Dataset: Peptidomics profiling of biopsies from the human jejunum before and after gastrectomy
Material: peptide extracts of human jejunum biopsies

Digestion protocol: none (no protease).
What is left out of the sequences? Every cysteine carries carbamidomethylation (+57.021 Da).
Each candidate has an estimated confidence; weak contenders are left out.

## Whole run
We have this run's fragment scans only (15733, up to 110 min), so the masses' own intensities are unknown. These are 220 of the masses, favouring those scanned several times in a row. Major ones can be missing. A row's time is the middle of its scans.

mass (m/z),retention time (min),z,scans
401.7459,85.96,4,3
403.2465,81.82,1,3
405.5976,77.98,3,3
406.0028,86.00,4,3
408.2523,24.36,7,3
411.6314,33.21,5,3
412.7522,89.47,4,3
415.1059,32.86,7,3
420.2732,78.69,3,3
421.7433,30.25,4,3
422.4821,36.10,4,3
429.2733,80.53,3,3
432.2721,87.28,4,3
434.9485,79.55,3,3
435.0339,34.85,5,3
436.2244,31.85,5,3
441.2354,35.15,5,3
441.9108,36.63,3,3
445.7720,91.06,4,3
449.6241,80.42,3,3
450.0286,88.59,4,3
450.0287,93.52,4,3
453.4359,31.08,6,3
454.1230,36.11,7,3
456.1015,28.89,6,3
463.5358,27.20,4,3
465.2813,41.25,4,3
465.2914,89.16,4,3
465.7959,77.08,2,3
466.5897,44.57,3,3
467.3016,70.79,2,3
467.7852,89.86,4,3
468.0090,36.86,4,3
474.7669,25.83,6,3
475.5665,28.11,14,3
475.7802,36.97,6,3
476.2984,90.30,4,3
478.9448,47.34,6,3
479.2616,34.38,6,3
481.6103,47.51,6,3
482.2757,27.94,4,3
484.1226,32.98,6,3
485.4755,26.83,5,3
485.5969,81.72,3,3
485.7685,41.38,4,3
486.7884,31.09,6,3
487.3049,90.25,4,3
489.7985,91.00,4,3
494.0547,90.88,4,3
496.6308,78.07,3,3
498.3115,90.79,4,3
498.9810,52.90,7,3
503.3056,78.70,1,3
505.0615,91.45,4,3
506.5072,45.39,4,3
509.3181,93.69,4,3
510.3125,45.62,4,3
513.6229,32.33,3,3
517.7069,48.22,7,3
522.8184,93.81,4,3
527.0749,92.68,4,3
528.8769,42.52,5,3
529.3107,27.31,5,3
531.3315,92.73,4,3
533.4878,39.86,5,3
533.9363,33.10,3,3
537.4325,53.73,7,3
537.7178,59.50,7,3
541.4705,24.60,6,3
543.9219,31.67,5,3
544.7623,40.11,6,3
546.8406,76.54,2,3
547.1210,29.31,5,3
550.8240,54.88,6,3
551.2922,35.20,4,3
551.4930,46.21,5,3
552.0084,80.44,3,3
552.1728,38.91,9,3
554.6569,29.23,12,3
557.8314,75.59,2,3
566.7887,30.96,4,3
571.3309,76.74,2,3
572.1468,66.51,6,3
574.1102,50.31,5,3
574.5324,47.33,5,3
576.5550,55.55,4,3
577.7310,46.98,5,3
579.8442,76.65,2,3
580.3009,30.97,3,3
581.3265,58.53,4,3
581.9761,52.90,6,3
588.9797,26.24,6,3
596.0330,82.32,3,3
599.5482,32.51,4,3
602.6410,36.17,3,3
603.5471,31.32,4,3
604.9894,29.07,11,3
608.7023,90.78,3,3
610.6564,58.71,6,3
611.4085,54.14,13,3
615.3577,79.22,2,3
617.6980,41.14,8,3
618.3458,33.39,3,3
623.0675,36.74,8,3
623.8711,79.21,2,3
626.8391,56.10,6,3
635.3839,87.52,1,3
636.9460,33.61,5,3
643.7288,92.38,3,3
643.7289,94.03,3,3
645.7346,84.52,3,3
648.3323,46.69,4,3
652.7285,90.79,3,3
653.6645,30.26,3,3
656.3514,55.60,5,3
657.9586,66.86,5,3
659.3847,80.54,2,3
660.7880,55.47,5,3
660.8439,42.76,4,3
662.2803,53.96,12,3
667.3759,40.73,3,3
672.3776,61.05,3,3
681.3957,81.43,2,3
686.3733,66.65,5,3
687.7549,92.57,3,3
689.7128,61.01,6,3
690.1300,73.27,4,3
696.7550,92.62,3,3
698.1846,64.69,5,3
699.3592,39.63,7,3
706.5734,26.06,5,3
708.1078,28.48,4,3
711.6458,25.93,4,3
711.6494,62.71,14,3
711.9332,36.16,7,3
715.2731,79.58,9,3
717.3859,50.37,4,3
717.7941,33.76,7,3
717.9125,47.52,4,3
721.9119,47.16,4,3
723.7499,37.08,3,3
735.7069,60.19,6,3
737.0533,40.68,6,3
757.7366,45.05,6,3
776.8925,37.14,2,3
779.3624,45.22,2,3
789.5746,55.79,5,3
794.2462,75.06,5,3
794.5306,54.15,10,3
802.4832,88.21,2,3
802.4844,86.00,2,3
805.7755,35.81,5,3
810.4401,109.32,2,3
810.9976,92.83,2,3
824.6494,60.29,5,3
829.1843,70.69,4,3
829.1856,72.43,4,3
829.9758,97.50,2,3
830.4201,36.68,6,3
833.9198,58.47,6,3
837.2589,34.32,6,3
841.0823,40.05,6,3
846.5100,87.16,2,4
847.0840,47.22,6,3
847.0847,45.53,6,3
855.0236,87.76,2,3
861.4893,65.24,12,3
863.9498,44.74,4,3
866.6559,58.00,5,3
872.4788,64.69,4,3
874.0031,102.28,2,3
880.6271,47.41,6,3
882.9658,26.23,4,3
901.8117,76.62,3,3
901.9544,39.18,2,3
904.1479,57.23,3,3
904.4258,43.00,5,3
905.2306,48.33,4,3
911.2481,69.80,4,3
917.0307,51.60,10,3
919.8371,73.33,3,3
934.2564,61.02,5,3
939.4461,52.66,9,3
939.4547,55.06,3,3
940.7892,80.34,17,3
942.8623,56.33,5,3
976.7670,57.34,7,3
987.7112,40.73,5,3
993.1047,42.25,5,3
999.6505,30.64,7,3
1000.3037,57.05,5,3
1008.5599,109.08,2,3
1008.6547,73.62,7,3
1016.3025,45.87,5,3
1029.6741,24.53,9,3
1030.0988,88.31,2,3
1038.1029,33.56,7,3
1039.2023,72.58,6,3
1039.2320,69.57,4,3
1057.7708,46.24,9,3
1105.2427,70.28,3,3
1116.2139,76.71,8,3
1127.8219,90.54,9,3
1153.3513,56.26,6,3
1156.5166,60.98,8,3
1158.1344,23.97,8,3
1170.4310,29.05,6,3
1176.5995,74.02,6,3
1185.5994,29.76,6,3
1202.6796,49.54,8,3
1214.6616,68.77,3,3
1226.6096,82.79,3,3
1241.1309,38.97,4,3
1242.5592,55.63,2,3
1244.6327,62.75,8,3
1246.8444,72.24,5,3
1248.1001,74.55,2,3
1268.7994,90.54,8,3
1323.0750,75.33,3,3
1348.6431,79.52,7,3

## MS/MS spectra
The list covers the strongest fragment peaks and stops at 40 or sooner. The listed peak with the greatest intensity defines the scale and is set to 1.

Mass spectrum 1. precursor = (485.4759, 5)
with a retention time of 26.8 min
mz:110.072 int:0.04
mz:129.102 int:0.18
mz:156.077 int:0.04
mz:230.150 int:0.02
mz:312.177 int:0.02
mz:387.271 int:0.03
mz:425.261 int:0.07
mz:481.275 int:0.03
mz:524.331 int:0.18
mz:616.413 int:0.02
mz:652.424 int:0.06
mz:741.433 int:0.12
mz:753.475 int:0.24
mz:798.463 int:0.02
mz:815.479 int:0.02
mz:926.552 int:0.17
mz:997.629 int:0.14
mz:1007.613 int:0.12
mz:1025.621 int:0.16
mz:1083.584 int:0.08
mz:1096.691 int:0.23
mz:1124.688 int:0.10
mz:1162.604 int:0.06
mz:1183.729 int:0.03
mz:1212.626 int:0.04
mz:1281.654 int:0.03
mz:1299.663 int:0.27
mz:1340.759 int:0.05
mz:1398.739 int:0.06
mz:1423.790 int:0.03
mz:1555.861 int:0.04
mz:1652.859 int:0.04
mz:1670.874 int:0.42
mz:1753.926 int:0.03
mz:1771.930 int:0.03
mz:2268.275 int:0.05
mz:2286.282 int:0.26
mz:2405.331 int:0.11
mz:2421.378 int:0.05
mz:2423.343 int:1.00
Assignment: TRRIVDGKVVSETNDTKVLRH
Posterior probability: 99%
Runners-up: none in contention
Annotation: 110.072 = imm H | 156.077 = y1 | 230.150 = internal-TK | 312.177 = y2 | 425.261 = y3 | 481.275 = b13+++ | 524.331 = y4 | 652.424 = y5 | 741.433 = b6 | 753.475 = y6 | 798.463 = b7 | 926.552 = b8 | 997.629 = a9 | 1007.613 = b9-H2O | 1025.621 = b9 | 1083.584 = y9 | 1096.691 = a10 | 1124.688 = b10 | 1212.626 = y10 | 1281.654 = y11-H2O | 1299.663 = y11 | 1340.759 = b12 | 1398.739 = y12 | 1423.790 = b13-H2O | 1555.861 = b14 | 1652.859 = b15-H2O | 1670.874 = b15 | 1753.926 = b16-H2O | 1771.930 = b16 | 2268.275 = b20 | 2423.343 = precursor

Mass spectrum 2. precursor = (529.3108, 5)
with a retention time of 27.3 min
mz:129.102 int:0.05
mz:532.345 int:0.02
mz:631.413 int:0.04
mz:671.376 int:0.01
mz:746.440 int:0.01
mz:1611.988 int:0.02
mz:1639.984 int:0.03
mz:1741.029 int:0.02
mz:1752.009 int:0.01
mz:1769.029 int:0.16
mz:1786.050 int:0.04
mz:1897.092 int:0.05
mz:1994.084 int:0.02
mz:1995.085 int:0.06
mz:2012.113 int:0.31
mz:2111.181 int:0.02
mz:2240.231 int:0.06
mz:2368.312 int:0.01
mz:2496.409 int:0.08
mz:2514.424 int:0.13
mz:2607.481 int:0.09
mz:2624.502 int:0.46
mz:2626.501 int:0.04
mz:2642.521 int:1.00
Assignment: ARLFGIRAKRAKEAAEQDVEKKK
Posterior probability: 90%
Runners-up: none in contention
Annotation: 129.102 = y1-H2O | 532.345 = y4 | 631.413 = y5 | 671.376 = b18+++ | 746.440 = y6 | 1611.988 = a15 | 1639.984 = b15 | 1741.029 = a16 | 1752.009 = b16-NH3 | 1769.029 = b16 | 1897.092 = b17 | 1995.085 = b18-NH3 | 2012.113 = b18 | 2111.181 = b19 | 2240.231 = b20 | 2368.312 = b21 | 2496.409 = b22 | 2642.521 = precursor

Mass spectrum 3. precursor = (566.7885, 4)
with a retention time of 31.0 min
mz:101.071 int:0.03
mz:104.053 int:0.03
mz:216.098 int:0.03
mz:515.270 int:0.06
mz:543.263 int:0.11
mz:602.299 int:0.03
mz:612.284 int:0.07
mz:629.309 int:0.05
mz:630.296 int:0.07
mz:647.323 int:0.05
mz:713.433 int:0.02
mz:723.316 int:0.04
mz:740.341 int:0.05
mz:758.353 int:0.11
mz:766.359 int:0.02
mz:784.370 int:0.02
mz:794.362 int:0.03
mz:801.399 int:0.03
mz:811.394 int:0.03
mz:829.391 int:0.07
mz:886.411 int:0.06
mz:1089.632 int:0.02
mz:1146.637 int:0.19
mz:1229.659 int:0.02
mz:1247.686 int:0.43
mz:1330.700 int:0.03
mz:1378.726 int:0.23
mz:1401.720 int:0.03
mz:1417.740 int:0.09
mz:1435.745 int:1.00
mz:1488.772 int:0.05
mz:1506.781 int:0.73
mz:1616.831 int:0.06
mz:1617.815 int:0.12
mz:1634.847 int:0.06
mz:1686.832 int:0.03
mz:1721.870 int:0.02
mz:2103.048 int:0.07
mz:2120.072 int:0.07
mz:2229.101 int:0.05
Assignment: GSNRGASQAGMTGYGRPRQIIS
Posterior probability: 99%
Runners-up: none in contention
Annotation: 101.071 = imm Q | 104.053 = imm M | 216.098 = internal-SQ | 515.270 = a6 | 543.263 = b6 | 602.299 = a7 | 612.284 = b7-H2O | 630.296 = b7 | 713.433 = y6 | 740.341 = b8-H2O | 758.353 = b8 | 801.399 = a9 | 829.391 = b9 | 886.411 = b10 | 1146.637 = y10 | 1247.686 = y11 | 1378.726 = y12 | 1417.740 = y13-H2O | 1435.745 = y13 | 1488.772 = y14-H2O | 1506.781 = y14 | 1616.831 = y15-H2O | 1617.815 = y15-NH3 | 1634.847 = y15 | 1721.870 = y16 | 2103.048 = y20-NH3 | 2120.072 = y20

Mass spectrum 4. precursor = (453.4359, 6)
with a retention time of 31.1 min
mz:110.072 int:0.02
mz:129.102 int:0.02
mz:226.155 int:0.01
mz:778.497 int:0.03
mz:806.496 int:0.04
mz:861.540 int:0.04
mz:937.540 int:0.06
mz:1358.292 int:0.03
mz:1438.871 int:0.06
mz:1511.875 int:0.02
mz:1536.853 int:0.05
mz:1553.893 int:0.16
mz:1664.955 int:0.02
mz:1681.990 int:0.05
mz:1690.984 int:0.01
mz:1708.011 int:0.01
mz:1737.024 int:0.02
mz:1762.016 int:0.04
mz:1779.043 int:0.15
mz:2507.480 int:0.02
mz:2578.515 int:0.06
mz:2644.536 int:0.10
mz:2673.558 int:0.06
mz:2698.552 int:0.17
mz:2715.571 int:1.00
Assignment: HAKRVTIMPKDIQLARRIRGERA
Posterior probability: 90%
Runners-up: none in contention
Annotation: 110.072 = imm H | 806.496 = b7 | 937.540 = b8 | 1358.292 = precursor++ | 1438.871 = y12 | 1553.893 = y13 | 1664.955 = y14-NH3 | 1681.990 = y14 | 1762.016 = y15-NH3 | 1779.043 = y15 | 2507.480 = y21 | 2578.515 = y22 | 2715.571 = precursor

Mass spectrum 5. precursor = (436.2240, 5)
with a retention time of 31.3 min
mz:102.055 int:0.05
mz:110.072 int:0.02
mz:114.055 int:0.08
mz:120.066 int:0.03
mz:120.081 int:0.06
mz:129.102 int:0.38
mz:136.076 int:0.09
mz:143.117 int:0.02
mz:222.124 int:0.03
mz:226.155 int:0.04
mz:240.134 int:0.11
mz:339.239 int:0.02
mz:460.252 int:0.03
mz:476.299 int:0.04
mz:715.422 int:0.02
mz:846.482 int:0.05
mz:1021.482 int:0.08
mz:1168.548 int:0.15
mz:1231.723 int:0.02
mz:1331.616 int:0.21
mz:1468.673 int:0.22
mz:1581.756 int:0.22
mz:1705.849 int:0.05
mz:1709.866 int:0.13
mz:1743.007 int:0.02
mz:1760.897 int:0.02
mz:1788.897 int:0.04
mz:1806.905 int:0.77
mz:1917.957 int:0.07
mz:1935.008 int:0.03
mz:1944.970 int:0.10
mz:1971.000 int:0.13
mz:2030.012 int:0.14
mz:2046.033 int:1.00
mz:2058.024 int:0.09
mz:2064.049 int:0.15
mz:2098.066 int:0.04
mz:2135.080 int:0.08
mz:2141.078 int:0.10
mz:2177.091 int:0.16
Assignment: [+42.0106]-AEKPKLHYFNARGRMEST
Posterior probability: 99%
Runners-up: none in contention
Annotation: 102.055 = y1-H2O | 110.072 = imm H | 114.055 = b1 | 120.066 = y1 | 120.081 = imm F | 136.076 = imm Y | 226.155 = internal-KP | 339.239 = internal-PKL | 476.299 = internal-PKLH | 846.482 = b7 | 1021.482 = y9 | 1168.548 = y10 | 1331.616 = y11 | 1468.673 = y12 | 1581.756 = y13 | 1709.866 = y14 | 1788.897 = y15-H2O | 1806.905 = y15 | 1917.957 = y16-NH3 | 1935.008 = y16 | 1971.000 = b16 | 2046.033 = y17-H2O | 2058.024 = b17 | 2064.049 = y17 | 2177.091 = precursor

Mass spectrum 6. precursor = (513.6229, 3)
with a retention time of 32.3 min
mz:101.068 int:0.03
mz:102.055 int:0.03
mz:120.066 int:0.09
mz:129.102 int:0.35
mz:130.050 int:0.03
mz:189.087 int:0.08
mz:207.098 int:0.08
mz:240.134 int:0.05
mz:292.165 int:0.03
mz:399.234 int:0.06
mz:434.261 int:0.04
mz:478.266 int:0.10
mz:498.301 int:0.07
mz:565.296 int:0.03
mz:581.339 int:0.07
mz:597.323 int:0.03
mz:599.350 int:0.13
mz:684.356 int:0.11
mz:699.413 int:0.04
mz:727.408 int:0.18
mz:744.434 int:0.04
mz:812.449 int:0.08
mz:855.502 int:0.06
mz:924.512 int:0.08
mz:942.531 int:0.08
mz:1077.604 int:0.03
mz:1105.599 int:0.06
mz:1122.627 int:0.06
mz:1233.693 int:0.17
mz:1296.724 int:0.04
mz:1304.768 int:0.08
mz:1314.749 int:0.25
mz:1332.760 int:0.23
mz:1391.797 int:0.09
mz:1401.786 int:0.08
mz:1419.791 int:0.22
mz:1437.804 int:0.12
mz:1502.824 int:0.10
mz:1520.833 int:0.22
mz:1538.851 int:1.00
Assignment: [+42.0106]-SIRVTQKSYKVST
Posterior probability: 99%
Runners-up: none in contention
Annotation: 102.055 = a1 | 120.066 = y1 | 130.050 = b1 | 189.087 = y2-H2O | 207.098 = y2 | 292.165 = internal-YK | 399.234 = b3 | 434.261 = y4 | 478.266 = internal-SYKV | 498.301 = b4 | 581.339 = b5-H2O | 597.323 = y5 | 599.350 = b5 | 684.356 = y6 | 699.413 = a6 | 727.408 = b6 | 812.449 = y7 | 855.502 = b7 | 942.531 = b8 | 1077.604 = a9 | 1105.599 = b9 | 1233.693 = b10 | 1296.724 = y11 | 1304.768 = a11 | 1314.749 = b11-H2O | 1332.760 = b11 | 1391.797 = y12-H2O | 1401.786 = b12-H2O | 1419.791 = b12 | 1538.851 = precursor

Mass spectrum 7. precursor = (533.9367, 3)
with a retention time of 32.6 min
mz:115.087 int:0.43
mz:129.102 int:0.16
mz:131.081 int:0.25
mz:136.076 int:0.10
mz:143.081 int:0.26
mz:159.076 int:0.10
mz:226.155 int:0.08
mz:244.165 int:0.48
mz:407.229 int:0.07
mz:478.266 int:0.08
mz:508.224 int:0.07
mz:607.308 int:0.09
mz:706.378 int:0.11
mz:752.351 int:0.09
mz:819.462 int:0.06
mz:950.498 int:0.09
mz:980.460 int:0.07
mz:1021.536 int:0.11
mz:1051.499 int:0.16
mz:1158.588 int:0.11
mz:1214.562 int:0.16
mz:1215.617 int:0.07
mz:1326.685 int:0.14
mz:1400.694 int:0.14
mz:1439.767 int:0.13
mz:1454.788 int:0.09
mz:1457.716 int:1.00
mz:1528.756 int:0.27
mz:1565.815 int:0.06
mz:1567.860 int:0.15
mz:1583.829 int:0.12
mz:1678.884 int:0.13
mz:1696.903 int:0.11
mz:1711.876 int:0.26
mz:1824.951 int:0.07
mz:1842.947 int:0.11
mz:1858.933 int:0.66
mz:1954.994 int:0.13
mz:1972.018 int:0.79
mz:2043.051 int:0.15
Assignment: AAGGQGHAMIVEAYPK
Posterior probability: 99%
Runners-up: none in contention
Annotation: 115.087 = a2 | 129.102 = y1-H2O | 136.076 = imm Y | 143.081 = b2 | 226.155 = y2-H2O | 244.165 = y2 | 407.229 = y3 | 478.266 = y4 | 607.308 = y5 | 706.378 = y6 | 819.462 = y7 | 950.498 = y8 | 1021.536 = y9 | 1158.588 = y10 | 1215.617 = y11 | 1400.694 = y13 | 1457.716 = y14 | 1528.756 = y15

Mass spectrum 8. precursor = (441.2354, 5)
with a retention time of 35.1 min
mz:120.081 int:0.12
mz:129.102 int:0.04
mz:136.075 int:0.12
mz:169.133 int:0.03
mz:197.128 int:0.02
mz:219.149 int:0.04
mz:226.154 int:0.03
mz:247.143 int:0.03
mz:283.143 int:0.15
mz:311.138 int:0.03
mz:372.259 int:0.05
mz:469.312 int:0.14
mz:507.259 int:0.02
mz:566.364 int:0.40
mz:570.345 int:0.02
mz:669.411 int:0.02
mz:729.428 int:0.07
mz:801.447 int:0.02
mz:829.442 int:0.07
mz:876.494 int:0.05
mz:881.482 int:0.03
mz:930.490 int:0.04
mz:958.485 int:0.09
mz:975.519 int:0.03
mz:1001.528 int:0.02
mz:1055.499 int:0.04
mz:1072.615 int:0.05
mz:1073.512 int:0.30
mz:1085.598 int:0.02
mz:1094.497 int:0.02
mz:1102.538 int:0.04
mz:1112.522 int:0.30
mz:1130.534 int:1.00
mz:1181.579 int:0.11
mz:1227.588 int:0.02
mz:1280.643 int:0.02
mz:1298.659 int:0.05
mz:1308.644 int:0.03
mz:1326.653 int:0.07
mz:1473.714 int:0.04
Assignment: SRGLRVCEDGPVFYPPPKK
Posterior probability: 99%
Runners-up: none in contention
Annotation: 120.081 = imm F | 129.102 = y1-H2O | 136.075 = imm Y | 169.133 = internal-PV-CO | 197.128 = internal-PV | 219.149 = internal-VF-CO | 226.154 = internal-PK | 247.143 = internal-VF | 283.143 = internal-FY-CO | 311.138 = internal-FY | 372.259 = y3 | 469.312 = y4 | 507.259 = internal-PVFY | 566.364 = y5 | 570.345 = b5 | 669.411 = b6 | 729.428 = y6 | 801.447 = a7 | 829.442 = b7 | 876.494 = y7 | 930.490 = a8 | 958.485 = b8 | 1055.499 = b9-H2O | 1072.615 = y9 | 1073.512 = b9 | 1102.538 = a10 | 1112.522 = b10-H2O | 1130.534 = b10 | 1227.588 = b11 | 1298.659 = a12 | 1308.644 = b12-H2O | 1326.653 = b12 | 1473.714 = b13

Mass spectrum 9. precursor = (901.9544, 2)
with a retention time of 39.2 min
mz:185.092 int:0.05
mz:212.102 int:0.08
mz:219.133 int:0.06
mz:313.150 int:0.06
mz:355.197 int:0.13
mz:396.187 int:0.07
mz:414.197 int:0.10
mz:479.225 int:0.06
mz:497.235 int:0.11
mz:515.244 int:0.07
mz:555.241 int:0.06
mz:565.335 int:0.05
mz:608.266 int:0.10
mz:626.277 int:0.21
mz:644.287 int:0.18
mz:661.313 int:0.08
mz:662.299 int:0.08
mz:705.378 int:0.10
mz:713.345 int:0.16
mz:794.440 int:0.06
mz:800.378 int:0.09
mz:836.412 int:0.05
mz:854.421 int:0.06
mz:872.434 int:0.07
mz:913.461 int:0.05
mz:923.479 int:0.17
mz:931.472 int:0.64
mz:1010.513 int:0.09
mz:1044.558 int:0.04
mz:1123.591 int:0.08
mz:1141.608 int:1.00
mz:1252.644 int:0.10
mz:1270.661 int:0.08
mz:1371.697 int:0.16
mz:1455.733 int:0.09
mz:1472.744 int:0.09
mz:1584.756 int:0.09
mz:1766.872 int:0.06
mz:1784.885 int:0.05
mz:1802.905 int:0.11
Assignment: ASATTTEPLPEKTQESL
Posterior probability: 99%
Runners-up: none in contention
Annotation: 212.102 = b3-H2O | 219.133 = y2 | 313.150 = b4-H2O | 355.197 = internal-PEK | 414.197 = b5-H2O | 515.244 = b6-H2O | 565.335 = internal-PLPEK | 644.287 = b7-H2O | 662.299 = b7 | 705.378 = y6 | 713.345 = internal-PEKTQE | 836.412 = b16++ | 854.421 = b9-H2O | 872.434 = b9 | 913.461 = y8-H2O | 931.472 = y8 | 1044.558 = y9 | 1123.591 = y10-H2O | 1141.608 = y10 | 1252.644 = y11-H2O | 1270.661 = y11 | 1371.697 = y12 | 1455.733 = b14 | 1472.744 = y13 | 1802.905 = precursor

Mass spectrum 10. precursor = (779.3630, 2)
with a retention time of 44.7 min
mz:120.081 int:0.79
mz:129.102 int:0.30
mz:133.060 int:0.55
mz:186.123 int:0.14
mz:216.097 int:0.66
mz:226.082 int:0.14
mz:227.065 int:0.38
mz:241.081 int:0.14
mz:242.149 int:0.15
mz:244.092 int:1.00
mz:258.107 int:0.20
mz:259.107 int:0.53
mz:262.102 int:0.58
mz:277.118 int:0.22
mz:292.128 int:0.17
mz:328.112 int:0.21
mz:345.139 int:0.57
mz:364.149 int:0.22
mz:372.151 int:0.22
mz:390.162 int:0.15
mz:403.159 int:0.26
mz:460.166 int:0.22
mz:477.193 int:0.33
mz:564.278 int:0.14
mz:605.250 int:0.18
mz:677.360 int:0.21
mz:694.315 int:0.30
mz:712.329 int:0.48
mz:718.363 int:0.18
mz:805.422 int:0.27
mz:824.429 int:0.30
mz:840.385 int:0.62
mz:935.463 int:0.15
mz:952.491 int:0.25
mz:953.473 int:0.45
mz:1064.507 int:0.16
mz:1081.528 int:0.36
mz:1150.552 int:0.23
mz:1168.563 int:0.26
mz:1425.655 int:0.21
Assignment: [+42.0106]-SFSGKYQLQSQEN
Posterior probability: 99%
Runners-up: none in contention
Annotation: 120.081 = imm F | 133.060 = y1 | 186.123 = internal-GK | 216.097 = internal-QS | 242.149 = internal-QL | 244.092 = y2-H2O | 258.107 = internal-QE | 259.107 = b2-H2O | 262.102 = y2 | 277.118 = b2 | 292.128 = internal-YQ | 345.139 = internal-SQE | 364.149 = b3 | 372.151 = y3-H2O | 390.162 = y3 | 403.159 = b4-H2O | 460.166 = y4-NH3 | 477.193 = y4 | 605.250 = y5 | 694.315 = b6-H2O | 712.329 = b6 | 840.385 = b7 | 935.463 = b8-H2O | 953.473 = b8 | 1064.507 = b9-NH3 | 1081.528 = b9 | 1150.552 = b10-H2O | 1168.563 = b10 | 1425.655 = b12

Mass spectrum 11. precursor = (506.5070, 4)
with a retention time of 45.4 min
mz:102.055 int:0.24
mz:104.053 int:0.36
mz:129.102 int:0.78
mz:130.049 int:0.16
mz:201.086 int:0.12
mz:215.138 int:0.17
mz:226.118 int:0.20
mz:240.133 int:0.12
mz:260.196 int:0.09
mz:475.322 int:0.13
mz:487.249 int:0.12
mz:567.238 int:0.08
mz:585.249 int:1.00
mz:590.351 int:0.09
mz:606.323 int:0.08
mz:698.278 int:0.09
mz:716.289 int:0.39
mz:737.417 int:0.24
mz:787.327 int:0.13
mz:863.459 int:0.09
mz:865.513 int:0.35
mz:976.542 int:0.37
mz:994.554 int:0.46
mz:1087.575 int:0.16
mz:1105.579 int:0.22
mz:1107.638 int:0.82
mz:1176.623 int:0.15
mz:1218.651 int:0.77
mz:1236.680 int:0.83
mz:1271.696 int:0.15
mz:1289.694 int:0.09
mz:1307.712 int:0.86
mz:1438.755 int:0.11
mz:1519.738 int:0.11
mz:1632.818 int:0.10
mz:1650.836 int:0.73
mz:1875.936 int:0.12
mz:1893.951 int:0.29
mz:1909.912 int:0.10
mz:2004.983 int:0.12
Assignment: [+42.0106]-SDKPDMAEIEKFDKSKL
Posterior probability: 99%
Runners-up: none in contention
Annotation: 102.055 = a1 | 104.053 = imm M | 130.049 = b1 | 201.086 = internal-AE | 260.196 = y2 | 475.322 = y4 | 567.238 = b5-H2O | 585.249 = b5 | 590.351 = y5 | 698.278 = b6-H2O | 716.289 = b6 | 737.417 = y6 | 787.327 = b7 | 865.513 = y7 | 976.542 = y8-H2O | 994.554 = y8 | 1107.638 = y9 | 1236.680 = y10 | 1289.694 = y11-H2O | 1307.712 = y11 | 1438.755 = y12 | 1632.818 = y14-H2O | 1650.836 = y14 | 1875.936 = y16-H2O | 1893.951 = y16

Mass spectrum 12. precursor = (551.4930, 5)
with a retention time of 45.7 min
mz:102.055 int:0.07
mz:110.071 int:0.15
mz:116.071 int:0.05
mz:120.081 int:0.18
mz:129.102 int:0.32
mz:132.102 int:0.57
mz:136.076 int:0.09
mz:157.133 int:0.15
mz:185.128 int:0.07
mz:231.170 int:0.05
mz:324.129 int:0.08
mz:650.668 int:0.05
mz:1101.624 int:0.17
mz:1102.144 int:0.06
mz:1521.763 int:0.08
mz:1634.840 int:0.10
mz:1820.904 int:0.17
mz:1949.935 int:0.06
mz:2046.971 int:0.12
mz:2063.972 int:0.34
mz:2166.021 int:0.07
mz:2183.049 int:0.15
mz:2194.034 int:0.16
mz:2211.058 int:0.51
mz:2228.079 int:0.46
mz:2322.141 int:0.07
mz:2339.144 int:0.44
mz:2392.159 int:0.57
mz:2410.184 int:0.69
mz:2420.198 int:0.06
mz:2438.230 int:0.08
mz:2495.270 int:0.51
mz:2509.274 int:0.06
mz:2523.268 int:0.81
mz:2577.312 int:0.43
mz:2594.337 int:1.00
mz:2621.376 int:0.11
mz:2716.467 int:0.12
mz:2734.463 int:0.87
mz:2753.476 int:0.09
Assignment: DAHKSEVAHRFKDLGEENFKALVL
Posterior probability: 90%
Runners-up: none in contention
Annotation: 102.055 = imm E | 110.071 = imm H | 120.081 = imm F | 132.102 = y1 | 157.133 = internal-AL-CO | 185.128 = internal-AL | 231.170 = y2 | 324.129 = b3 | 1521.763 = b13 | 1634.840 = b14 | 1820.904 = b16 | 1949.935 = b17 | 2046.971 = b18-NH3 | 2063.972 = b18 | 2183.049 = a19 | 2194.034 = b19-NH3 | 2211.058 = b19 | 2322.141 = b20-NH3 | 2339.144 = b20 | 2392.159 = b21-H2O | 2410.184 = b21 | 2495.270 = a22 | 2523.268 = b22 | 2621.376 = y23-NH3

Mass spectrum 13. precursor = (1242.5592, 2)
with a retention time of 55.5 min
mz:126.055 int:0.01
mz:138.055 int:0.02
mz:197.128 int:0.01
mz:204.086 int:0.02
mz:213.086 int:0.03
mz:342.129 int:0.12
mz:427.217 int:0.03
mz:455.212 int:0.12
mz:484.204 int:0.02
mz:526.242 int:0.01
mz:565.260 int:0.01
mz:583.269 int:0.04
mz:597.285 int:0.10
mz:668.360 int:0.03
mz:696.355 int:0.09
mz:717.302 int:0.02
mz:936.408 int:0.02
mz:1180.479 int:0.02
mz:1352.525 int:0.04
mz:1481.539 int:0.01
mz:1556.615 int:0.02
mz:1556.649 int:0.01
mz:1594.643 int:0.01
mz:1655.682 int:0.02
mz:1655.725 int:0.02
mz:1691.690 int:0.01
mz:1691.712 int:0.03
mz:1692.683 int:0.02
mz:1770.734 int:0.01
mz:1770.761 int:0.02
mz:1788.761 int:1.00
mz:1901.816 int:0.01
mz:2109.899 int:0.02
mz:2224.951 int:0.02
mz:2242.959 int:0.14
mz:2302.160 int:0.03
Assignment: AAVPDEIPPLEGDEDASRMEEVD
Posterior probability: 90%
Runners-up: none in contention
Annotation: 197.128 = internal-VP | 213.086 = internal-PD | 342.129 = internal-PDE | 455.212 = internal-PDEI | 565.260 = b6-H2O | 583.269 = b6 | 668.360 = a7 | 696.355 = b7 | 936.408 = y8 | 1180.479 = y10 | 1352.525 = y12 | 1594.643 = y14 | 1691.712 = y15 | 1770.761 = y16-H2O | 1788.761 = y16 | 1901.816 = y17 | 2224.951 = y20-H2O | 2242.959 = y20

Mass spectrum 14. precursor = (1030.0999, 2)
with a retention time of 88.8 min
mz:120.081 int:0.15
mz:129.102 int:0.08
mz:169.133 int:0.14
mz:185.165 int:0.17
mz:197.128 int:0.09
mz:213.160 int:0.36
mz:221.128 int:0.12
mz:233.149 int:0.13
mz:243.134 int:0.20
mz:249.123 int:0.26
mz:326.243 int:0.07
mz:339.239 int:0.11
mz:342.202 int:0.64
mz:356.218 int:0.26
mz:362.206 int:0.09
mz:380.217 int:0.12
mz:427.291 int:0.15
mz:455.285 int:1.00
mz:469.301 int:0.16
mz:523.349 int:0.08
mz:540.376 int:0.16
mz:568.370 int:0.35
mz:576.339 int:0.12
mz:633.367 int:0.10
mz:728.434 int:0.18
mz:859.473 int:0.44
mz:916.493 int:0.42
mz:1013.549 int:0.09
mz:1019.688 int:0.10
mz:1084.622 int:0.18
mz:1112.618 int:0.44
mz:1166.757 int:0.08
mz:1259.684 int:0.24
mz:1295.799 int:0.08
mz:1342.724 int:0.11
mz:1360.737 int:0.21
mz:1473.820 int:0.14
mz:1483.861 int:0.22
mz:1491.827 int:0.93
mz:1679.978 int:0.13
Assignment: VLELIPLKIFEMGPVFTL
Posterior probability: 99%
Runners-up: none in contention
Annotation: 120.081 = imm F | 169.133 = internal-PV-CO | 185.165 = a2 | 197.128 = internal-PV | 213.160 = b2 | 221.128 = internal-FT-CO | 233.149 = y2 | 243.134 = internal-LE | 249.123 = internal-FT | 339.239 = internal-PLK | 342.202 = b3 | 356.218 = internal-LEL | 362.206 = y3-H2O | 380.217 = y3 | 427.291 = a4 | 455.285 = b4 | 469.301 = internal-LELI | 540.376 = a5 | 568.370 = b5 | 576.339 = y5 | 728.434 = internal-PLKIFE | 1019.688 = b9 | 1166.757 = b10 | 1295.799 = b11 | 1473.820 = y13-H2O | 1483.861 = b13 | 1491.827 = y13 | 1679.978 = b15

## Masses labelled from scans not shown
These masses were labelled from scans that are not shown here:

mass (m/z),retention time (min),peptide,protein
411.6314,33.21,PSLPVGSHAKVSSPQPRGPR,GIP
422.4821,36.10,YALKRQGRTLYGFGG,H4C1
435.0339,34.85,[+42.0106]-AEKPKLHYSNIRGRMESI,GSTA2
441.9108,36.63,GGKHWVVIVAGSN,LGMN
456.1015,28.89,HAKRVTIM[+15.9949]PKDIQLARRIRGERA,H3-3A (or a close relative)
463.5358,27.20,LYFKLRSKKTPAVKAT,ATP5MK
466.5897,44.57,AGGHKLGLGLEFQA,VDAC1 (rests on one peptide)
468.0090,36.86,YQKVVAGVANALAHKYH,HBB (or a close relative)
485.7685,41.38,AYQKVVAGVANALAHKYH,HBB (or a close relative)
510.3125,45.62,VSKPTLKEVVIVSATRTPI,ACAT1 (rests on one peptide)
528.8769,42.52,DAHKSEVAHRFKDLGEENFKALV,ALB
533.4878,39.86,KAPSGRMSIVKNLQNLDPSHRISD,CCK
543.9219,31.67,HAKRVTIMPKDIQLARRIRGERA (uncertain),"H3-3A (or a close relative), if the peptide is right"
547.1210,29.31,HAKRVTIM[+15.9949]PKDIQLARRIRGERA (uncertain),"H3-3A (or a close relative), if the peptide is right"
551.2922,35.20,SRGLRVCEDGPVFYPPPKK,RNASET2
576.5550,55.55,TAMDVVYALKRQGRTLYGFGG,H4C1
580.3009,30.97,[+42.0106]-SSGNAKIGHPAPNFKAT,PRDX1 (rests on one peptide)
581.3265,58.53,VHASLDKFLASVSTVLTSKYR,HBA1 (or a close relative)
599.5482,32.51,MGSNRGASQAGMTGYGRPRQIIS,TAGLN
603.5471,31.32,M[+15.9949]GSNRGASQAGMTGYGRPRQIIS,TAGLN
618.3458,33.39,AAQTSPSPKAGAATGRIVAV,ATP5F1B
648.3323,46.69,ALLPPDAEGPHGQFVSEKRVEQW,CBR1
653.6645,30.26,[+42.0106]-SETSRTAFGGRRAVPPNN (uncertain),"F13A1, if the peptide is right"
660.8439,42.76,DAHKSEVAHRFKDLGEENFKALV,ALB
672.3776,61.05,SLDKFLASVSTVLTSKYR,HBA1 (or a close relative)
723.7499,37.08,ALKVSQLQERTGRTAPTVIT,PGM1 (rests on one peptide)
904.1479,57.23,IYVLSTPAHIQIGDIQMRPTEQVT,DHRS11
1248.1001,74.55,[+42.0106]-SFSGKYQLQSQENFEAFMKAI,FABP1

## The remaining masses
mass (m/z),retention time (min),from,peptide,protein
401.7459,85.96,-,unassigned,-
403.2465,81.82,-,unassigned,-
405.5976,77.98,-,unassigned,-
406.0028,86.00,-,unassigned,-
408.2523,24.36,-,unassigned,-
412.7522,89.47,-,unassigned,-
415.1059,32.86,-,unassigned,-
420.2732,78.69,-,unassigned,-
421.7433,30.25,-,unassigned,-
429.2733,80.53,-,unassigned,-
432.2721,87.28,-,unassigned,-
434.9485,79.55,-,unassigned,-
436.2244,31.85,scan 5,[+42.0106]-AEKPKLHYFNARGRMEST,GSTA1
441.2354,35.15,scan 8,SRGLRVCEDGPVFYPPPKK,RNASET2
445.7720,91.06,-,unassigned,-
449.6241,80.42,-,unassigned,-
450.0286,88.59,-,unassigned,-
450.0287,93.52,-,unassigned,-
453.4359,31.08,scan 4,HAKRVTIMPKDIQLARRIRGERA,H3-3A (or a close relative)
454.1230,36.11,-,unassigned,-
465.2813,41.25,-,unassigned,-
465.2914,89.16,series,"probably an ethoxylated polymer, one of a series 44.026 Da apart in neutral mass",-
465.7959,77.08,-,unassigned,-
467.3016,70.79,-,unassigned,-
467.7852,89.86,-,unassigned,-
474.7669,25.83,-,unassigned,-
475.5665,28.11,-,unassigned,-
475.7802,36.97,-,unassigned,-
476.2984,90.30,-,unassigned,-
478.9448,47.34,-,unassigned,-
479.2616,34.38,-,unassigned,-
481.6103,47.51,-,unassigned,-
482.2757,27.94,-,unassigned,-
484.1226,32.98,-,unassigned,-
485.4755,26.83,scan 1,TRRIVDGKVVSETNDTKVLRH,KRT18 (or a close relative)
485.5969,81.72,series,"probably an ethoxylated polymer, one of a series 44.026 Da apart in neutral mass",-
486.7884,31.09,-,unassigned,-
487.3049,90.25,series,"probably an ethoxylated polymer, one of a series 44.026 Da apart in neutral mass",-
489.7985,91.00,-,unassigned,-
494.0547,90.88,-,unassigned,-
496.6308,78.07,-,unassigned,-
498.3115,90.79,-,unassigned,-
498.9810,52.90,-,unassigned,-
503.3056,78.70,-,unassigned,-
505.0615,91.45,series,"probably an ethoxylated polymer, one of a series 44.026 Da apart in neutral mass",-
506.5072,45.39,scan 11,[+42.0106]-SDKPDMAEIEKFDKSKL,TMSB4X
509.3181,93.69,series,"probably an ethoxylated polymer, one of a series 44.026 Da apart in neutral mass",-
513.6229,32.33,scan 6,[+42.0106]-SIRVTQKSYKVST,KRT8 (or a close relative)
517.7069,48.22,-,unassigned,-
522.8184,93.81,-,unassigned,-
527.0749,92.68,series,"probably an ethoxylated polymer, one of a series 44.026 Da apart in neutral mass",-
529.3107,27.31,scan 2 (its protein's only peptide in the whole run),ARLFGIRAKRAKEAAEQDVEKKK,RPL13 (rests on one peptide)
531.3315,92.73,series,"probably an ethoxylated polymer, one of a series 44.026 Da apart in neutral mass",-
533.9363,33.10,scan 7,AAGGQGHAMIVEAYPK,HADHB
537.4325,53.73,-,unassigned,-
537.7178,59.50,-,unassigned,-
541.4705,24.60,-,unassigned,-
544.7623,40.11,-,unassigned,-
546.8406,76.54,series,"probably an ethoxylated polymer, one of a series 44.026 Da apart in neutral mass",-
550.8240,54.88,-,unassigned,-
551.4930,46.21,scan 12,DAHKSEVAHRFKDLGEENFKALVL,ALB
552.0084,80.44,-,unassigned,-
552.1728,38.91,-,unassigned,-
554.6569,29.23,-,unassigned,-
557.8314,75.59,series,"probably an ethoxylated polymer, one of a series 44.026 Da apart in neutral mass",-
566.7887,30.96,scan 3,GSNRGASQAGMTGYGRPRQIIS,TAGLN
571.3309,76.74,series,"probably an ethoxylated polymer, one of a series 44.026 Da apart in neutral mass",-
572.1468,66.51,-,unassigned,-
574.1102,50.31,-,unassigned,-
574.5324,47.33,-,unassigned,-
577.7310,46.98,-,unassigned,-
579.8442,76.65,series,"probably an ethoxylated polymer, one of a series 44.026 Da apart in neutral mass",-
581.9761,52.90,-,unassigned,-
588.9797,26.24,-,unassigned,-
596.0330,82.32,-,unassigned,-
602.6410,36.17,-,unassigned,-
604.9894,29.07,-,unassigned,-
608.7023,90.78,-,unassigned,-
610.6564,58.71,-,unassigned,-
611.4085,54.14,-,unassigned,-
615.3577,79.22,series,"probably an ethoxylated polymer, one of a series 44.026 Da apart in neutral mass",-
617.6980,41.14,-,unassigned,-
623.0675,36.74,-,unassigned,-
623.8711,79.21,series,"probably an ethoxylated polymer, one of a series 44.026 Da apart in neutral mass",-
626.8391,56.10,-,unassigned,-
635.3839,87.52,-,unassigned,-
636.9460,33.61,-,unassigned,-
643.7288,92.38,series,"probably an ethoxylated polymer, one of a series 44.026 Da apart in neutral mass",-
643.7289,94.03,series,"probably an ethoxylated polymer, one of a series 44.026 Da apart in neutral mass",-
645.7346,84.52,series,"probably an ethoxylated polymer, one of a series 44.026 Da apart in neutral mass",-
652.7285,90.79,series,"probably an ethoxylated polymer, one of a series 44.026 Da apart in neutral mass",-
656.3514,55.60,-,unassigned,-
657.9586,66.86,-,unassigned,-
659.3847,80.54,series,"probably an ethoxylated polymer, one of a series 44.026 Da apart in neutral mass",-
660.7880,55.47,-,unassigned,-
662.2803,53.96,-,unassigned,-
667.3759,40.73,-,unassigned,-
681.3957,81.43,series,"probably an ethoxylated polymer, one of a series 44.026 Da apart in neutral mass",-
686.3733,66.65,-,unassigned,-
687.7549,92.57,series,"probably an ethoxylated polymer, one of a series 44.026 Da apart in neutral mass",-
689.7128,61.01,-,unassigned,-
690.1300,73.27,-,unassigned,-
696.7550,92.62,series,"probably an ethoxylated polymer, one of a series 44.026 Da apart in neutral mass",-
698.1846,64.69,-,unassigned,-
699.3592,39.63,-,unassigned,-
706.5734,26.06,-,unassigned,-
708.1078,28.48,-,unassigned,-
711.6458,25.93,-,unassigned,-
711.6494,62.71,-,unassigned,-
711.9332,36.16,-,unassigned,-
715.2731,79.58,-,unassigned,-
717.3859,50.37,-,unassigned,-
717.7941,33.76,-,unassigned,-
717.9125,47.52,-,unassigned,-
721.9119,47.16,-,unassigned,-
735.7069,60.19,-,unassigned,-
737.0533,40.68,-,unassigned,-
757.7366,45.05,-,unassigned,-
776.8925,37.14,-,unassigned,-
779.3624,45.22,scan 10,[+42.0106]-SFSGKYQLQSQEN,FABP1
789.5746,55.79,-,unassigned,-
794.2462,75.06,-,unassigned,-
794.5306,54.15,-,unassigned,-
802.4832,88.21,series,"probably an ethoxylated polymer, one of a series 44.026 Da apart in neutral mass",-
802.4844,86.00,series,"probably an ethoxylated polymer, one of a series 44.026 Da apart in neutral mass",-
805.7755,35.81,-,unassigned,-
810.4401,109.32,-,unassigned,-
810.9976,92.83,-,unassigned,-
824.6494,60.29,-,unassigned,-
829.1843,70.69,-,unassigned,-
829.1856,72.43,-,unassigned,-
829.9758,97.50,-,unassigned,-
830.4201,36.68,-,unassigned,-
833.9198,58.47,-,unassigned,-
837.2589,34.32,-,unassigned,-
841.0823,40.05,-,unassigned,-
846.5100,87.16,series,"probably an ethoxylated polymer, one of a series 44.026 Da apart in neutral mass",-
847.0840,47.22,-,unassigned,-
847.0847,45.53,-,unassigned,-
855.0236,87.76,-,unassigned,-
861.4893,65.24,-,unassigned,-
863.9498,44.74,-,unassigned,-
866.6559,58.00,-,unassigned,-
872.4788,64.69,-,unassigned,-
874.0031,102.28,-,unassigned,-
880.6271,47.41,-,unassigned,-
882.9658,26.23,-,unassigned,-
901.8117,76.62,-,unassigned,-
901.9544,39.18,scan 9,ASATTTEPLPEKTQESL,TPD52
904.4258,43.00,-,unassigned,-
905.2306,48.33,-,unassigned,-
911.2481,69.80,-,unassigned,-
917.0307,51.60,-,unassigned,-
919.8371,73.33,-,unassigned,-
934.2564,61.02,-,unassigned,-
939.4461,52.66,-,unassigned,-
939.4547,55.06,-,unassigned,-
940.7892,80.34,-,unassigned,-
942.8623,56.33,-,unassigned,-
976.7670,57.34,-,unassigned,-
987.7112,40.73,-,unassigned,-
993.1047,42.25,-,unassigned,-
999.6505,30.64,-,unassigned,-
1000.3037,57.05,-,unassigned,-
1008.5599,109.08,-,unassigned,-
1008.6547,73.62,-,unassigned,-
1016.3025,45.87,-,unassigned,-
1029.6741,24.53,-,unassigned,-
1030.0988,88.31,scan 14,VLELIPLKIFEMGPVFTL,MT-CO2
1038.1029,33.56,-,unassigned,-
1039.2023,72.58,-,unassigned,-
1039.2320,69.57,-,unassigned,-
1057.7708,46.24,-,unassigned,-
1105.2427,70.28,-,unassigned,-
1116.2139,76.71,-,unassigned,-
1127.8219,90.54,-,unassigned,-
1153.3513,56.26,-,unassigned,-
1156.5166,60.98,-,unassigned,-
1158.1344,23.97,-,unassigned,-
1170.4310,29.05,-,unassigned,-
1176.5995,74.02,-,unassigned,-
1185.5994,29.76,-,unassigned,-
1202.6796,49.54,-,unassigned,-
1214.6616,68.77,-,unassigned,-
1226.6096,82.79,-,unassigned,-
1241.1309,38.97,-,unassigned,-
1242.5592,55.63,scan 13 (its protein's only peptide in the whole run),AAVPDEIPPLEGDEDASRMEEVD,HSP90AB1 (rests on one peptide)
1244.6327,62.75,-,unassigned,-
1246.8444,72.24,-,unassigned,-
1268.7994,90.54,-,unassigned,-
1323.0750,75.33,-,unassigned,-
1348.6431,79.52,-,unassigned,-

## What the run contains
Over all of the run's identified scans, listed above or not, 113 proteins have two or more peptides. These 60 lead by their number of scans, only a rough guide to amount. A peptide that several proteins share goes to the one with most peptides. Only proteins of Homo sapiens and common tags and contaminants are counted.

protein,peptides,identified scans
"Thymosin beta-4 (TMSB4X, P62328)",29,70
"Fatty acid-binding protein, liver (FABP1, P07148)",15,54
"Hemoglobin subunit beta (HBB, P68871)",18,45
"Albumin (ALB, P02768)",15,41
"Hemoglobin subunit alpha (HBA1, P69905)",21,40
"Vimentin (VIM, P08670)",14,35
"Histone H4 (H4C1, P62805)",9,35
"Cholecystokinin (CCK, P06307)",16,33
"Histone H3.3 (H3-3A, P84243) (or a close relative)",7,29
"Actin, cytoplasmic 1 (ACTB, P60709) (or a close relative)",13,27
"Transgelin (TAGLN, Q01995)",6,22
"Keratin, type II cytoskeletal 8 (KRT8, P05787)",12,21
"Chromogranin-A (CHGA, P10645)",10,18
"Ribonuclease T2 (RNASET2, O00584)",7,16
"Gastric inhibitory polypeptide (GIP, P09681)",8,15
"Fatty acid-binding protein, intestinal (FABP2, P12104)",5,14
"Glutathione S-transferase A1 (GSTA1, P08263)",5,13
"Cathepsin D (CTSD, P07339)",11,12
"Promotilin (MLN, P12872)",3,12
"ATP synthase F(1) complex subunit beta, mitochondrial (ATP5F1B, P06576)",4,11
"Thymosin beta-10 (TMSB10, P63313)",7,10
"Adipogenesis regulatory factor (ADIRF, Q15847)",7,9
"Tumor protein D52 (TPD52, P55327)",4,9
"Glyceraldehyde-3-phosphate dehydrogenase (GAPDH, P04406)",5,8
"Carbonyl reductase [NADPH] 1 (CBR1, P16152)",5,8
"Carbonic anhydrase 1 (CA1, P00915)",4,8
"Trifunctional enzyme subunit alpha, mitochondrial (HADHA, P40939)",2,8
"Glutathione S-transferase A2 (GSTA2, P09210)",2,8
"Ornithine transcarbamylase, mitochondrial (OTC, P00480)",2,8
"Retinol-binding protein 2 (RBP2, P50120)",7,7
"Apolipoprotein A-I (APOA1, P02647)",5,7
"Legumain (LGMN, Q99538)",4,7
"Somatostatin (SST, P61278)",3,7
"Keratin, type I cytoskeletal 18 (KRT18, P05783)",3,7
"Thioredoxin (TXN, P10599)",3,7
"ATP synthase F(0) complex subunit k, mitochondrial (ATP5MK, Q96IX5)",2,7
"Secretogranin-1 (CHGB, P05060)",4,6
"Fructose-bisphosphate aldolase B (ALDOB, P05062)",4,6
"Keratin, type I cytoskeletal 20 (KRT20, P35900)",4,6
"Cytochrome c oxidase subunit 8A, mitochondrial (COX8A, P10176)",4,6
"Protein S100-A6 (S100A6, P06703)",4,6
"Aldo-keto reductase family 1 member A1 (AKR1A1, P14550)",2,6
"Apolipoprotein A-II (APOA2, P02652)",4,5
"Secretogranin-2 (SCG2, P13521)",4,5
"Apolipoprotein B-100 (APOB, P04114)",3,5
"Cytochrome c oxidase subunit 2 (MT-CO2, P00403)",2,5
"Cysteine-rich protein 1 (CRIP1, P50238)",2,5
"Transgelin-2 (TAGLN2, P37802)",2,5
"60 kDa heat shock protein, mitochondrial (HSPD1, P10809)",2,5
"Xaa-Pro dipeptidase (PEPD, P12955)",2,5
"Eukaryotic translation initiation factor 5A-1 (EIF5A, P63241) (or a close relative)",4,4
"Lysosomal acid lipase/cholesteryl ester hydrolase (LIPA, P38571)",4,4
"Sulfotransferase 1A1 (SULT1A1, P50225) (or a close relative)",3,4
"Apolipoprotein C-III (APOC3, P02656)",3,4
"Cytochrome c oxidase subunit 7A2, mitochondrial (COX7A2, P14406)",3,4
"Peroxiredoxin-2 (PRDX2, P32119)",3,4
"Serotransferrin (TF, P02787)",3,4
"Cathepsin Z (CTSZ, Q9UBR2)",3,4
"Actin, cytoplasmic 2 (ACTG1, P63261)",2,4
"Tubulin beta-3 chain (TUBB3, Q13509) (or a close relative)",2,4